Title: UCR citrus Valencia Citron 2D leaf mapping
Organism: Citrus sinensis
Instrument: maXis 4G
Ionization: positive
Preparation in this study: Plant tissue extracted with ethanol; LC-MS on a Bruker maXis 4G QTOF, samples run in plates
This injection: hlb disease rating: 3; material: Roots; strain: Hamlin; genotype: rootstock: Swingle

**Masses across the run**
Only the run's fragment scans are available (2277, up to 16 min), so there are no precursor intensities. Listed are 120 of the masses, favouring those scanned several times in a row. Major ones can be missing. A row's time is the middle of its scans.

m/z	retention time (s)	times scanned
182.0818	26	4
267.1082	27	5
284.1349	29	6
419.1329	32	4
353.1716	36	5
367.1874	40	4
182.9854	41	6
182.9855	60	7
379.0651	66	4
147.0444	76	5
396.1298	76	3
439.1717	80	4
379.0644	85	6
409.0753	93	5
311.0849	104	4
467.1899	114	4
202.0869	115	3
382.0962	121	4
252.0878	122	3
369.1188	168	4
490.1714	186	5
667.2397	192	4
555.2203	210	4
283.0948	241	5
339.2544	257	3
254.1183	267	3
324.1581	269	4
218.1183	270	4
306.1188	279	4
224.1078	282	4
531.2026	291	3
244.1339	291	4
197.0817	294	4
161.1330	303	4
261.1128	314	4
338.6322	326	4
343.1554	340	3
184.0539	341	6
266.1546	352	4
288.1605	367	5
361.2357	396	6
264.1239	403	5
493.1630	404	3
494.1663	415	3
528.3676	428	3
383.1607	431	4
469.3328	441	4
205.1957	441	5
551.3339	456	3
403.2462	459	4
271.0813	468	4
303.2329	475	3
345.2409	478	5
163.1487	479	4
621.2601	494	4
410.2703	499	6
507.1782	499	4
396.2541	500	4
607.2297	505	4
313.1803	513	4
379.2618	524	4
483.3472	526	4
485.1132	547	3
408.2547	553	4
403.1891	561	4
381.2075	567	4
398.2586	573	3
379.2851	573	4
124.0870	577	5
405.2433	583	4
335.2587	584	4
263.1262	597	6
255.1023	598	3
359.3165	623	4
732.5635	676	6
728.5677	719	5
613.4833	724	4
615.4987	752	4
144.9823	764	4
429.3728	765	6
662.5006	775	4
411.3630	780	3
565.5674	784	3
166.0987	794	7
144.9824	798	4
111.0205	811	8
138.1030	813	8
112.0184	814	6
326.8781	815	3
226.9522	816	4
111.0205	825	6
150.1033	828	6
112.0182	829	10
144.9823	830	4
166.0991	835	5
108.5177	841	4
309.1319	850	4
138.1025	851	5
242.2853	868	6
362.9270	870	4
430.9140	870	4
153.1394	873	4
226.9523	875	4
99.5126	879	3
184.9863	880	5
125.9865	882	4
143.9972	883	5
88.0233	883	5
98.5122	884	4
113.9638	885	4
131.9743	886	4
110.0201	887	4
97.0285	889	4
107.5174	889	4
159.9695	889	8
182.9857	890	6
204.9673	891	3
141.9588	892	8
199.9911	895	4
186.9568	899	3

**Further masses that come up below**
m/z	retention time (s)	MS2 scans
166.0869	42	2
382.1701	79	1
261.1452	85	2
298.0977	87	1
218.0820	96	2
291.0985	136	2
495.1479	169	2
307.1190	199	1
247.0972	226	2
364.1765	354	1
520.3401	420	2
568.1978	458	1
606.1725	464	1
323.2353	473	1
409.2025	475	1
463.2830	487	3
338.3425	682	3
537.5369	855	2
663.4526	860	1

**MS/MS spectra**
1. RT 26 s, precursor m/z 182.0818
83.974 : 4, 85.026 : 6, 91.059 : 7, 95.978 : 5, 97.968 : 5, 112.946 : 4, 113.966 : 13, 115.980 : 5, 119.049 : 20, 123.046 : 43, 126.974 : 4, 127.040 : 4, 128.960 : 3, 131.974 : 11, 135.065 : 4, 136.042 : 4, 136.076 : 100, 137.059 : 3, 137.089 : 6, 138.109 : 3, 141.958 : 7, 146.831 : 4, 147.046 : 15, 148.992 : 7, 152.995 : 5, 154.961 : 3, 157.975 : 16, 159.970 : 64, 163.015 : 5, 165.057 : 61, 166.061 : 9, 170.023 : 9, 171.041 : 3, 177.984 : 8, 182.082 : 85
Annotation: Tyrosine, NC(Cc1ccc(O)cc1)C(=O)O; C9H11NO3, [M+H]+. No standard was run.

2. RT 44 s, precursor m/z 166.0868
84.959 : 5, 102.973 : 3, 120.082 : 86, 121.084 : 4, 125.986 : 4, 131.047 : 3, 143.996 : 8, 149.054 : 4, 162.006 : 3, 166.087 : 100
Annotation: Phenylalanine, NC(Cc1ccccc1)C(=O)O; C9H11NO2, [M+H]+. No standard was run. Likely class: Carboxylic acids and derivatives. A better scan would help confirm this.
Peak assignments:
  120.082 C8H10N+ phenylalanine immonium
  166.087 C9H12NO2+ (precursor)
Possible structures for C9H11NO2 [M+H]+ (probability):
  92% Phenylalanine, NC(Cc1ccccc1)C(=O)O
  8% none of these

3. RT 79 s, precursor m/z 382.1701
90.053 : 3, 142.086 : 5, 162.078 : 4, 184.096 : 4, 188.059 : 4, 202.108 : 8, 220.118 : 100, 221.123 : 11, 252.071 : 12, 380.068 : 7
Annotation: Tentatively CC(C)(COC1OC(CO)C(O)C(O)C1O)C(O)C(=O)NCCC(=O)O or a related isomer (C15H27NO10, [M+H]+).
Peak assignments:
  142.086 C7H12NO2+
  202.108 C9H16NO4+
  220.118 C9H18NO5+
  252.071 C8H14NO8+
Possible structures for C15H27NO10 [M+H]+ (probability):
  23% CC(C)(COC1OC(CO)C(O)C(O)C1O)C(O)C(=O)NCCC(=O)O
  77% none of these

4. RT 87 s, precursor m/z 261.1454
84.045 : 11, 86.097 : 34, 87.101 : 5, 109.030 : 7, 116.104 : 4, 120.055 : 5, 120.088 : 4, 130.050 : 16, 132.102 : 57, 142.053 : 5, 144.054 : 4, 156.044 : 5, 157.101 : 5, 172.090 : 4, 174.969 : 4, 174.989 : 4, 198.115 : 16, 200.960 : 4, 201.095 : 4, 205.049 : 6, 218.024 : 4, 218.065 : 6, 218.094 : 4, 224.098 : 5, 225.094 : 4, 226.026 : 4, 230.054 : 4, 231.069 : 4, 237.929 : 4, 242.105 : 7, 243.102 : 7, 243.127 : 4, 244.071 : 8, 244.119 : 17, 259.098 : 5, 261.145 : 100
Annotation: Tentatively gamma-Glutamylleucine, CC(C)CC(NC(=O)CCC(N)C(=O)O)C(=O)O or a related isomer (C11H20N2O5, [M+H]+).
Peak assignments:
  84.045 C4H6NO+
  86.097 C5H12N+
  130.050 C5H8NO3+
  132.102 C6H14NO2+
  244.119 C11H18NO5+ loss of NH3
  261.145 C11H21N2O5+ (precursor)
Possible structures for C11H20N2O5 [M+H]+ (probability):
  40% gamma-Glutamylleucine, CC(C)CC(NC(=O)CCC(N)C(=O)O)C(=O)O
  24% gamma-Glu-Ile, CCC(C)C(NC(=O)CCC(N)C(=O)O)C(=O)O
  6% 2-[[(4S)-4-amino-4-carboxybutanoyl]amino]hexanoic acid, CCCCC(NC(=O)CCC(N)C(=O)O)C(=O)O
  30% none of these

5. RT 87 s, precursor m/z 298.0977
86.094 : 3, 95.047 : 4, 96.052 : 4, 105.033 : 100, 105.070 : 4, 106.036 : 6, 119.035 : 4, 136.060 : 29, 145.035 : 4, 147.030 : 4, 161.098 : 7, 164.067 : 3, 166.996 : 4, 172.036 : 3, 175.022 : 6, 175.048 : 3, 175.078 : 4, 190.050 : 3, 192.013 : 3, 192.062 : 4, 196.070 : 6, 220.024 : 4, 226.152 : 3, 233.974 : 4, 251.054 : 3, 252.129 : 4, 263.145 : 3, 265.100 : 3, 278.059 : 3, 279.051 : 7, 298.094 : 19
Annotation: Likely 5'-methylthioadenosine, CSCC1OC(n2cnc3c(N)ncnc32)C(O)C1O (C11H15N5O3S, [M+H]+). A better scan would help confirm this.
Peak assignments:
  105.033 C7H5O+
  119.035 C5H3N4+
  175.078 C8H15O2S+
Possible structures for C11H15N5O3S [M+H]+ (probability):
  74% 5'-methylthioadenosine, CSCC1OC(n2cnc3c(N)ncnc32)C(O)C1O
  26% none of these

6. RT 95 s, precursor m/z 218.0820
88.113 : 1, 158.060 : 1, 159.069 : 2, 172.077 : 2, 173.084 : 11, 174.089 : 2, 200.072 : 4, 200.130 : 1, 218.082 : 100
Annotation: [M+H]+ of C12H11NO3; best candidate, uncertain: 2-(1-methyl-4-oxoquinolin-2-yl)acetic acid, Cn1c(CC(=O)O)cc(=O)c2ccccc21.
Peak assignments:
  158.060 C10H8NO+ loss of C2H4O2
  159.069 C10H9NO+•
  173.084 C11H11NO+•
  200.072 C12H10NO2+ loss of H2O
  218.082 C12H12NO3+ (precursor)
Possible structures for C12H11NO3 [M+H]+ (probability):
  55% 2-(1-methyl-4-oxoquinolin-2-yl)acetic acid, Cn1c(CC(=O)O)cc(=O)c2ccccc21
  6% 2-(1-methyl-2-oxoquinolin-4-yl)acetic acid, Cn1c(=O)cc(CC(=O)O)c2ccccc21
  39% none of these

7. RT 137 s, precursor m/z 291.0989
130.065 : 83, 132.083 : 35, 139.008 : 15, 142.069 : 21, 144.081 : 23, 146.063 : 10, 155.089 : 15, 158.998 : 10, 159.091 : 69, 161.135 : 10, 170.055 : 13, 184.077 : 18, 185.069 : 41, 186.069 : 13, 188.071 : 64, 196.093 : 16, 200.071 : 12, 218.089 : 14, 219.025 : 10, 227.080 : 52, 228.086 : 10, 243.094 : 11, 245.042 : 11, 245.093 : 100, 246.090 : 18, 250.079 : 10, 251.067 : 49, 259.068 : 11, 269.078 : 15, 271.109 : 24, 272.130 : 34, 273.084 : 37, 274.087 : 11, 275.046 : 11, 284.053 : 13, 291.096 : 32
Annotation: Tentatively Malonyltryptophan, O=C(O)CC(=O)NC(Cc1c[nH]c2ccccc12)C(=O)O or a related isomer (C14H14N2O5, [M+H]+).

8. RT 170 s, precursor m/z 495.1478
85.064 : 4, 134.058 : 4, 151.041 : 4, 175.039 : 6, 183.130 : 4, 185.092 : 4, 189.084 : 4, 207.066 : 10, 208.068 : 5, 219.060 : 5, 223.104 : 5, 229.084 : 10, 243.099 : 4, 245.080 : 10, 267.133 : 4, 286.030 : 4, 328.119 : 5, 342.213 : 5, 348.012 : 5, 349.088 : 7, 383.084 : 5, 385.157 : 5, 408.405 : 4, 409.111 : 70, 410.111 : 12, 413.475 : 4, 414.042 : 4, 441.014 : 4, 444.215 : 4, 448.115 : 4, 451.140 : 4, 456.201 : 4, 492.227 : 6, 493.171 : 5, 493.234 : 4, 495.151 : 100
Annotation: Tentatively COc1cc(C=CC(=O)OCC2OC(OC(C)(C)C(=O)O)C(O)C(O)C2O)cc(OC)c1O or a related isomer (C21H28O12, [M+Na]+). Likely class: Cinnamic acids and derivatives. A better scan would help confirm this.
Peak assignments:
  175.039 C10H7O3+
  207.066 C11H11O4+
  229.084 C12H14NaO3+
  243.099 C13H16NaO3+
  245.080 C12H14NaO4+
  409.111 C17H22NaO10+ loss of C4H6O2
  495.151 C21H28NaO12+ (precursor)

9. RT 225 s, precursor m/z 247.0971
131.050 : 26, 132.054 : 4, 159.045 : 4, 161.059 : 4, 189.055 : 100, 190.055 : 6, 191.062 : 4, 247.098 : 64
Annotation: Tentatively 7-methoxy-8-(3-oxobutyl)chromen-2-one, COc1ccc2ccc(=O)oc2c1CCC(C)=O or a related isomer (C14H14O4, [M+H]+). Likely class: Coumarins and derivatives.
Peak assignments:
  131.050 C9H7O+
  161.059 C10H9O2+ loss of C4H6O2
  189.055 C11H9O3+ loss of C3H6O
  247.098 C14H15O4+ (precursor)
Possible structures for C14H14O4 [M+H]+ (probability):
  42% 7-methoxy-8-(3-oxobutyl)chromen-2-one, COc1ccc2ccc(=O)oc2c1CCC(C)=O
  58% none of these

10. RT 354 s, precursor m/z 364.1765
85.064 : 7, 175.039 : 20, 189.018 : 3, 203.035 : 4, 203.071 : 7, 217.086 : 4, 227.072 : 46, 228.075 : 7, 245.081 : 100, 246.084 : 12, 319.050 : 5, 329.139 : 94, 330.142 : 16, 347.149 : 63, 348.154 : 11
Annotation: Tentatively CC(C)CC(=O)OC1C(O)c2c(ccc3ccc(=O)oc23)OC1(C)C or a related isomer (C19H22O6, [M+NH4]+).
Peak assignments:
  85.064 C5H9O+
  175.039 C10H7O3+
  203.071 C12H11O3+
  217.086 C13H13O3+
  245.081 C14H13O4+
  329.139 C19H21O5+ loss of H2O + NH3
  347.149 C19H23O6+ loss of NH3
Possible structures for C19H22O6 [M+NH4]+ (probability):
  34% CC(C)CC(=O)OC1C(O)c2c(ccc3ccc(=O)oc23)OC1(C)C
  8% CC(C)CC(=O)OC1c2c(ccc3ccc(=O)oc23)OC(C)(C)C1O
  6% CCC(C)C(=O)OC1C(O)c2c(ccc3ccc(=O)oc23)OC1(C)C
  3% CCC(C)C(=O)OC1c2c(ccc3ccc(=O)oc23)OC(C)(C)C1O
  49% none of these

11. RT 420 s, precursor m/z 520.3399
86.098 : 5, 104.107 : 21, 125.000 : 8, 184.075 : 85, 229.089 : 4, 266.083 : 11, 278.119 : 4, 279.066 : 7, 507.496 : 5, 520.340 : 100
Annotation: Fragments are those of a lysophosphatidylcholine. Mass fits LPC 18:2, C26H50NO7P, as [M+H]+. Double-bond position and branching are not determined.
Peak assignments:
  104.107 C5H14NO+
  125.000 C2H6O4P+
  520.340 C26H51NO7P+ (precursor)

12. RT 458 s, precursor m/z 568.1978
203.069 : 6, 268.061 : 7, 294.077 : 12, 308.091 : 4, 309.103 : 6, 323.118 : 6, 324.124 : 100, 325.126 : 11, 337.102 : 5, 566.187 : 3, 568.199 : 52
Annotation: [M+H]+ of C33H29NO8; best candidate, uncertain: Cn1c2c(OC3c4c(ccc5ccc(=O)oc45)OC(C)(C)C3O)cccc2c(=O)c2c(O)cc3c(c21)C=CC(C)(C)O3.
Peak assignments:
  268.061 C15H10NO4+
  294.077 C17H12NO4+
  324.124 C19H18NO4+
  568.199 C33H30NO8+ (precursor)
Possible structures for C33H29NO8 [M+H]+ (probability):
  61% Cn1c2c(OC3c4c(ccc5ccc(=O)oc45)OC(C)(C)C3O)cccc2c(=O)c2c(O)cc3c(c21)C=CC(C)(C)O3
  39% none of these

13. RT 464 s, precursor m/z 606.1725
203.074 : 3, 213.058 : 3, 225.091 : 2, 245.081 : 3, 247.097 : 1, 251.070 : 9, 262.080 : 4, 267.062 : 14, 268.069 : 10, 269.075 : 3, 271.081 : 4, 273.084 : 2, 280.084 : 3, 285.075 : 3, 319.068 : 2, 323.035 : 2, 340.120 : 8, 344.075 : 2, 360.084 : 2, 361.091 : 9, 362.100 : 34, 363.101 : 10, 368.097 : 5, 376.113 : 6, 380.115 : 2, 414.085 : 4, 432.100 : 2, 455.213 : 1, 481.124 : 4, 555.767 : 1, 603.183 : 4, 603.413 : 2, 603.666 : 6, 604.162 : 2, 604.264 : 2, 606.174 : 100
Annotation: Tentatively Cn1c2c(OC3c4c(ccc5ccc(=O)oc45)OC(C)(C)C3O)c(O)ccc2c(=O)c2c(O)cc3c(c21)C=CC(C)(C)O3 or a related isomer (C33H29NO9, [M+Na]+).
Peak assignments:
  225.091 C15H13O2+
  245.081 C14H13O4+
  247.097 C14H15O4+
  251.070 C16H11O3+
  271.081 C12H15O7+
  285.075 C14H14NaO5+
  340.120 C19H18NO5+
  344.075 C15H15NNaO7+
  360.084 C19H15NNaO5+
  361.091 C16H18NaO8+
  362.100 C19H17NNaO5+
  368.097 C16H18NO9+
  376.113 C17H21NaO8+•
  606.174 C33H29NNaO9+ (precursor)
Possible structures for C33H29NO9 [M+Na]+ (probability):
  18% Cn1c2c(OC3c4c(ccc5ccc(=O)oc45)OC(C)(C)C3O)c(O)ccc2c(=O)c2c(O)cc3c(c21)C=CC(C)(C)O3
  82% none of these

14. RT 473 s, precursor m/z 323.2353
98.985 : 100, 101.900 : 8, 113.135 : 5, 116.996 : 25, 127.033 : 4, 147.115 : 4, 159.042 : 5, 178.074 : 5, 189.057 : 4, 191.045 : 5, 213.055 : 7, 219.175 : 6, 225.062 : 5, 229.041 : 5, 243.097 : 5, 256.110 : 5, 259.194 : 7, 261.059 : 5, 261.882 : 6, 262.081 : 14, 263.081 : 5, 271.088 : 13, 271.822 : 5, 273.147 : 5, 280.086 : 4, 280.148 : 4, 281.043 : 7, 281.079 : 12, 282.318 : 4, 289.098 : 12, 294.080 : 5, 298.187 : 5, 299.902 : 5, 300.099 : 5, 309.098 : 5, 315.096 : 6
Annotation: Tentatively Bis(2-ethylhexyl) phosphate, CCCCC(CC)COP(=O)(O)OCC(CC)CCCC or a related isomer (C16H35O4P, [M+H]+).
Peak assignments:
  98.985 H4O4P+
  219.175 C15H23O+
Possible structures for C16H35O4P [M+H]+ (probability):
  32% Bis(2-ethylhexyl) phosphate, CCCCC(CC)COP(=O)(O)OCC(CC)CCCC
  68% none of these

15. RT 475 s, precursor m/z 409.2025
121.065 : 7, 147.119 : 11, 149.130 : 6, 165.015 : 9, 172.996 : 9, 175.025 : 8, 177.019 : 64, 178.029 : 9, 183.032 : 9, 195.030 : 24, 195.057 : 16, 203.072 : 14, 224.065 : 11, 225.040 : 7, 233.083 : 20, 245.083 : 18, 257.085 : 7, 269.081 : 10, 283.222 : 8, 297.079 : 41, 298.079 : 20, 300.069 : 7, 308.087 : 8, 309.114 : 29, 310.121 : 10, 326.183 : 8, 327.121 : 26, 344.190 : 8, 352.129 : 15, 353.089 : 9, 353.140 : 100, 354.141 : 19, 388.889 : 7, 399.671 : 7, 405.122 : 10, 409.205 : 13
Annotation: Tentatively 6,8-Diprenylnaringenin, CC(C)=CCc1c(O)c(CC=C(C)C)c2c(c1O)C(=O)CC(c1ccc(O)cc1)O2 or a related isomer (C25H28O5, [M+H]+).

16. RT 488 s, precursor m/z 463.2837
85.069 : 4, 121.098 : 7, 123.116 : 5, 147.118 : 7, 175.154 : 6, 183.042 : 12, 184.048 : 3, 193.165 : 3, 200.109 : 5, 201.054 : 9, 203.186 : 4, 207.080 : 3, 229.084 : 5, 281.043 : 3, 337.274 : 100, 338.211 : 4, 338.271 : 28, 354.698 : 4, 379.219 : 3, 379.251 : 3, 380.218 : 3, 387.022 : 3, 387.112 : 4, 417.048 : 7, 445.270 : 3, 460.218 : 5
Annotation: [M+H]+ of C23H43O7P; probably CCCCCC=CCC=CCCCCCCCC(=O)OCC(O)COP(=O)(O)OCC or a near isomer. Likely class: Glycerophospholipids.
Peak assignments:
  123.116 C9H15+
  147.118 C11H15+
  183.042 C5H12O5P+
  201.054 C12H9O3+
  229.084 C7H18O6P+
  337.274 C21H37O3+

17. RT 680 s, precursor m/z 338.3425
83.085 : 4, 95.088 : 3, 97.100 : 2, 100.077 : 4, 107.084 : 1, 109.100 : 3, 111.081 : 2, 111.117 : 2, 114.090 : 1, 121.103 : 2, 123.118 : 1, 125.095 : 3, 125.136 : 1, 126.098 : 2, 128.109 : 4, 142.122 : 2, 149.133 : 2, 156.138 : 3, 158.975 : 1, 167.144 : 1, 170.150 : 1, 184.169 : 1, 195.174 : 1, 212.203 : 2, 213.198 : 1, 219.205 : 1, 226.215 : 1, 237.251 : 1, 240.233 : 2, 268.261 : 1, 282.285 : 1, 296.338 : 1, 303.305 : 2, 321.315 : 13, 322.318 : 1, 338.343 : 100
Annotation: Likely the lipid FA 22:1 amide (C22H43NO, [M+H]+).
Peak assignments:
  83.085 C6H11+
  100.077 C5H10NO+
  111.081 C7H11O+
  111.117 C8H15+
  123.118 C9H15+
  142.122 C8H16NO+
  149.133 C11H17+
  156.138 C9H18NO+
  167.144 C11H19O+
  195.174 C13H23O+
  240.233 C15H30NO+ loss of C7H14
  303.305 C22H39+ loss of H2O + NH3
  321.315 C22H41O+ loss of NH3
  338.343 C22H44NO+ (precursor)

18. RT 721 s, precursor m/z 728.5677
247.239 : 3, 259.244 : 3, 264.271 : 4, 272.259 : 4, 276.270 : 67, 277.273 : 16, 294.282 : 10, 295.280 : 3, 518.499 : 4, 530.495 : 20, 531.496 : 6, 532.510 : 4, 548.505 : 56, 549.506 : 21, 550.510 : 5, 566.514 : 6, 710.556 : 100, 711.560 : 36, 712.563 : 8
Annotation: [M+H]+ of HexCer 35:2;O3, C41H77NO9.
Peak assignments:
  276.270 C19H34N+
  530.495 C35H64NO2+
  532.510 C35H66NO2+
  548.505 C35H66NO3+
  566.514 C35H68NO4+
  710.556 C41H76NO8+ loss of H2O

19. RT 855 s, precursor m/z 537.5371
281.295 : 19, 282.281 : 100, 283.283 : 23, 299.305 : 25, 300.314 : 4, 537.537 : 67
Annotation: Tentatively N-[2-(hexadecanoylamino)ethyl]hexadecanamide, CCCCCCCCCCCCCCCC(=O)NCCNC(=O)CCCCCCCCCCCCCCC or a related isomer (C34H68N2O2, [M+H]+).
Peak assignments:
  281.295 C18H37N2+
  282.281 C18H36NO+
  537.537 C34H69N2O2+ (precursor)

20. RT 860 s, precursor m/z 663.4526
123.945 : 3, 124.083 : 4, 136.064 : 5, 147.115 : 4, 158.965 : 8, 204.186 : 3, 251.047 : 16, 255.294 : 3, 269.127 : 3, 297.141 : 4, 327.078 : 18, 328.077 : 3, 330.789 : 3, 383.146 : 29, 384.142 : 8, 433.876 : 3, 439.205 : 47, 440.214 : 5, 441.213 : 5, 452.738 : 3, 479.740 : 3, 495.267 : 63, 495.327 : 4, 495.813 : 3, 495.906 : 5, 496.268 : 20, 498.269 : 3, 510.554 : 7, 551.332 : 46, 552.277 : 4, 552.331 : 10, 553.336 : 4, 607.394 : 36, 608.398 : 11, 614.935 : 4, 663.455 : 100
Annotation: Likely Tris(2,4-di-tert-butylphenyl)phosphate, CC(C)(C)c1ccc(OP(=O)(Oc2ccc(C(C)(C)C)cc2C(C)(C)C)Oc2ccc(C(C)(C)C)cc2C(C)(C)C)c(C(C)(C)C)c1 (C42H63O4P, [M+H]+).

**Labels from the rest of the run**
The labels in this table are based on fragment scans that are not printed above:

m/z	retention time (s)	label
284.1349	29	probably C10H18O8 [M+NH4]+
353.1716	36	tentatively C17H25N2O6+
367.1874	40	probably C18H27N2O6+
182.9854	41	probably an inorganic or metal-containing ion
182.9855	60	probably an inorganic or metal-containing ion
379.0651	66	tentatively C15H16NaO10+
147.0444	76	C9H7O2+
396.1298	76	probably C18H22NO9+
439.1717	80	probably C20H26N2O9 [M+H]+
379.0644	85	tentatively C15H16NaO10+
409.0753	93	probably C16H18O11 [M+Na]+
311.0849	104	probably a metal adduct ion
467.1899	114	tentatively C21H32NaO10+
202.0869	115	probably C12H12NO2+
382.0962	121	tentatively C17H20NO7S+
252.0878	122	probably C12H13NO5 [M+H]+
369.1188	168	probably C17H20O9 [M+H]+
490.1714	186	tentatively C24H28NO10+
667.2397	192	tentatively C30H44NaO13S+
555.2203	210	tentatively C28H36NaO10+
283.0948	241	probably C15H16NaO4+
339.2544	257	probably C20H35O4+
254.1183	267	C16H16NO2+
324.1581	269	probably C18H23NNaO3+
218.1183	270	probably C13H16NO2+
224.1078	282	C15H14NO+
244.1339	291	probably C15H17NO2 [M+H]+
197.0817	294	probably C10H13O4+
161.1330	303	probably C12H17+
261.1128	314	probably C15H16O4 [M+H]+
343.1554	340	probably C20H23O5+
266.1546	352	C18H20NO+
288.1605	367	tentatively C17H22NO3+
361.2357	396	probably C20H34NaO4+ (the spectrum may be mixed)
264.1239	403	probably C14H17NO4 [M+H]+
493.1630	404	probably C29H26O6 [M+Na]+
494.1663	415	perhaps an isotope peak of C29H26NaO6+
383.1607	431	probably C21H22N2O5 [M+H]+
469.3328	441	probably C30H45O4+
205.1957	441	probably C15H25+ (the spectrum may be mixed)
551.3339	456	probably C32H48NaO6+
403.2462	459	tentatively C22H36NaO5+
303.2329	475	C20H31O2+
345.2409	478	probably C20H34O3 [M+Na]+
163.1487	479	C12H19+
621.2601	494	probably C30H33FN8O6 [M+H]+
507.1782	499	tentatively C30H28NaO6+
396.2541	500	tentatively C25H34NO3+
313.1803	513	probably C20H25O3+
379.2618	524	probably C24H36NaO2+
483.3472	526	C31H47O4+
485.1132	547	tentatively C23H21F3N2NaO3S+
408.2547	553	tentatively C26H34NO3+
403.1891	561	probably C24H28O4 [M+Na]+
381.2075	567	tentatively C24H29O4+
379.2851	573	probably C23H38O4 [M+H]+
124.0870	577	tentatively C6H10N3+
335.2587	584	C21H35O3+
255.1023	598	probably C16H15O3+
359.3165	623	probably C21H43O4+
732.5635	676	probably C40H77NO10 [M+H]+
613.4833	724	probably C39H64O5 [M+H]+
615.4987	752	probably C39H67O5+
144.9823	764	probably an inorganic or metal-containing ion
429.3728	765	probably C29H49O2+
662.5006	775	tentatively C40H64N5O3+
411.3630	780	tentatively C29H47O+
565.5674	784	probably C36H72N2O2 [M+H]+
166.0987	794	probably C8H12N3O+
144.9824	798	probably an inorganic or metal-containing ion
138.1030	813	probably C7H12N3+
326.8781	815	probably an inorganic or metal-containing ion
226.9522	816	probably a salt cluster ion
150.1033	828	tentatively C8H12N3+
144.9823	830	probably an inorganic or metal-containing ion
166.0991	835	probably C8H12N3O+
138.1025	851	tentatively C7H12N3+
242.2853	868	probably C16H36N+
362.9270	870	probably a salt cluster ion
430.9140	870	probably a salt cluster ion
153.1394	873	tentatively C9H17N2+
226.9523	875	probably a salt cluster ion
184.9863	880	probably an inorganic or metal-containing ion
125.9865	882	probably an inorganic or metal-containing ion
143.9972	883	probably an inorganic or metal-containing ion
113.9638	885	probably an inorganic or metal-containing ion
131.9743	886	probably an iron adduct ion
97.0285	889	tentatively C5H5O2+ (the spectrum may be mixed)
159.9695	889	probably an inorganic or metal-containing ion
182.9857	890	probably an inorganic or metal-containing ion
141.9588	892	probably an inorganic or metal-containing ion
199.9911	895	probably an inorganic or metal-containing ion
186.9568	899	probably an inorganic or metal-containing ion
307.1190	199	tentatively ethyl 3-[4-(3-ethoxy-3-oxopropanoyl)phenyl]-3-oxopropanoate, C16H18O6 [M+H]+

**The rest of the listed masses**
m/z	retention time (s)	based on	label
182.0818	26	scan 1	likely Tyrosine, C9H11NO3 [M+H]+
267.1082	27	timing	probably [M+H]+ of the molecule that gives 284.1349 (C10H18O8)
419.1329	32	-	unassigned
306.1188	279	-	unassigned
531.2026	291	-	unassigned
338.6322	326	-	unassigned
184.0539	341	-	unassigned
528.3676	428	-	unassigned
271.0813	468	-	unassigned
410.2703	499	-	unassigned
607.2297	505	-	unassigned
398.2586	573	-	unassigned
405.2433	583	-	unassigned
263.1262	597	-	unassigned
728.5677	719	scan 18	HexCer 35:2;O3, C41H77NO9 [M+H]+
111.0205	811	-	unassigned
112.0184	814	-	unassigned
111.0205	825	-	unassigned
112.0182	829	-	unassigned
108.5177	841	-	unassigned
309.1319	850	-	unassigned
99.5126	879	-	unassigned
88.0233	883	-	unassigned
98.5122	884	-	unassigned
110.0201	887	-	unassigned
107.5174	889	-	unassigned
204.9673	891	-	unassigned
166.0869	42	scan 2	likely Phenylalanine, C9H11NO2 [M+H]+
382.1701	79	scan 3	tentatively CC(C)(COC1OC(CO)C(O)C(O)C1O)C(O)C(=O)NCCC(=O)O or an isomer, C15H27NO10 [M+H]+
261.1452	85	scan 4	tentatively gamma-Glutamylleucine or an isomer, C11H20N2O5 [M+H]+
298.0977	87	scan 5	likely 5'-methylthioadenosine, C11H15N5O3S [M+H]+
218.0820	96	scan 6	tentatively 2-(1-methyl-4-oxoquinolin-2-yl)acetic acid, C12H11NO3 [M+H]+
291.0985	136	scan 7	tentatively Malonyltryptophan or an isomer, C14H14N2O5 [M+H]+
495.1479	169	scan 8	tentatively COc1cc(C=CC(=O)OCC2OC(OC(C)(C)C(=O)O)C(O)C(O)C2O)cc(OC)c1O or an isomer, C21H28O12 [M+Na]+
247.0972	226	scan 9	tentatively 7-methoxy-8-(3-oxobutyl)chromen-2-one or an isomer, C14H14O4 [M+H]+
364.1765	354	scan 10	tentatively CC(C)CC(=O)OC1C(O)c2c(ccc3ccc(=O)oc23)OC1(C)C or an isomer, C19H22O6 [M+NH4]+
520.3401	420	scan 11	LPC 18:2, C26H50NO7P [M+H]+
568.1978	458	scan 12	tentatively Cn1c2c(OC3c4c(ccc5ccc(=O)oc45)OC(C)(C)C3O)cccc2c(=O)c2c(O)cc3c(c21)C=CC(C)(C)O3, C33H29NO8 [M+H]+
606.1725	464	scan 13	tentatively Cn1c2c(OC3c4c(ccc5ccc(=O)oc45)OC(C)(C)C3O)c(O)ccc2c(=O)c2c(O)cc3c(c21)C=CC(C)(C)O3 or an isomer, C33H29NO9 [M+Na]+
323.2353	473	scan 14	tentatively Bis(2-ethylhexyl) phosphate or an isomer, C16H35O4P [M+H]+, usually a lab contaminant
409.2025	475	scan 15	tentatively 6,8-Diprenylnaringenin or an isomer, C25H28O5 [M+H]+
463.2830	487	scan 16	likely CCCCCC=CCC=CCCCCCCCC(=O)OCC(O)COP(=O)(O)OCC or an isomer, C23H43O7P [M+H]+
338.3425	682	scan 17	likely FA 22:1 amide, C22H43NO [M+H]+, usually a lab contaminant
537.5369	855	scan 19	tentatively N-[2-(hexadecanoylamino)ethyl]hexadecanamide or an isomer, C34H68N2O2 [M+H]+, usually a lab contaminant
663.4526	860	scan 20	likely Tris(2,4-di-tert-butylphenyl)phosphate, C42H63O4P [M+H]+, usually a lab contaminant

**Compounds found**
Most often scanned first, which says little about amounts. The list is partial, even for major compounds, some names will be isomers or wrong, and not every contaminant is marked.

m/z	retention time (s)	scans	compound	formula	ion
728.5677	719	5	HexCer 35:2;O3	C41H77NO9	[M+H]+
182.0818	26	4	likely Tyrosine	C9H11NO3	[M+H]+
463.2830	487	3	likely CCCCCC=CCC=CCCCCCCCC(=O)OCC(O)COP(=O)(O)OCC or an isomer	C23H43O7P	[M+H]+
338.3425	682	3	likely FA 22:1 amide, usually a lab contaminant	C22H43NO	[M+H]+
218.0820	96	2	tentatively 2-(1-methyl-4-oxoquinolin-2-yl)acetic acid	C12H11NO3	[M+H]+
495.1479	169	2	tentatively COc1cc(C=CC(=O)OCC2OC(OC(C)(C)C(=O)O)C(O)C(O)C2O)cc(OC)c1O or an isomer	C21H28O12	[M+Na]+
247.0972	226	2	tentatively 7-methoxy-8-(3-oxobutyl)chromen-2-one or an isomer	C14H14O4	[M+H]+
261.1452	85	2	tentatively gamma-Glutamylleucine or an isomer	C11H20N2O5	[M+H]+
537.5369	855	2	tentatively N-[2-(hexadecanoylamino)ethyl]hexadecanamide or an isomer, usually a lab contaminant	C34H68N2O2	[M+H]+
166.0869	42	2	likely Phenylalanine	C9H11NO2	[M+H]+
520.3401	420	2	LPC 18:2	C26H50NO7P	[M+H]+
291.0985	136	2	tentatively Malonyltryptophan or an isomer	C14H14N2O5	[M+H]+
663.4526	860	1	likely Tris(2,4-di-tert-butylphenyl)phosphate, usually a lab contaminant	C42H63O4P	[M+H]+
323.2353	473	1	tentatively Bis(2-ethylhexyl) phosphate or an isomer, usually a lab contaminant	C16H35O4P	[M+H]+
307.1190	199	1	tentatively ethyl 3-[4-(3-ethoxy-3-oxopropanoyl)phenyl]-3-oxopropanoate	C16H18O6	[M+H]+
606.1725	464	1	tentatively Cn1c2c(OC3c4c(ccc5ccc(=O)oc45)OC(C)(C)C3O)c(O)ccc2c(=O)c2c(O)cc3c(c21)C=CC(C)(C)O3 or an isomer	C33H29NO9	[M+Na]+
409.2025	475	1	tentatively 6,8-Diprenylnaringenin or an isomer	C25H28O5	[M+H]+
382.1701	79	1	tentatively CC(C)(COC1OC(CO)C(O)C(O)C1O)C(O)C(=O)NCCC(=O)O or an isomer	C15H27NO10	[M+H]+
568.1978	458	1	tentatively Cn1c2c(OC3c4c(ccc5ccc(=O)oc45)OC(C)(C)C3O)cccc2c(=O)c2c(O)cc3c(c21)C=CC(C)(C)O3	C33H29NO8	[M+H]+
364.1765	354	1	tentatively CC(C)CC(=O)OC1C(O)c2c(ccc3ccc(=O)oc23)OC1(C)C or an isomer	C19H22O6	[M+NH4]+
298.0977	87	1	likely 5'-methylthioadenosine	C11H15N5O3S	[M+H]+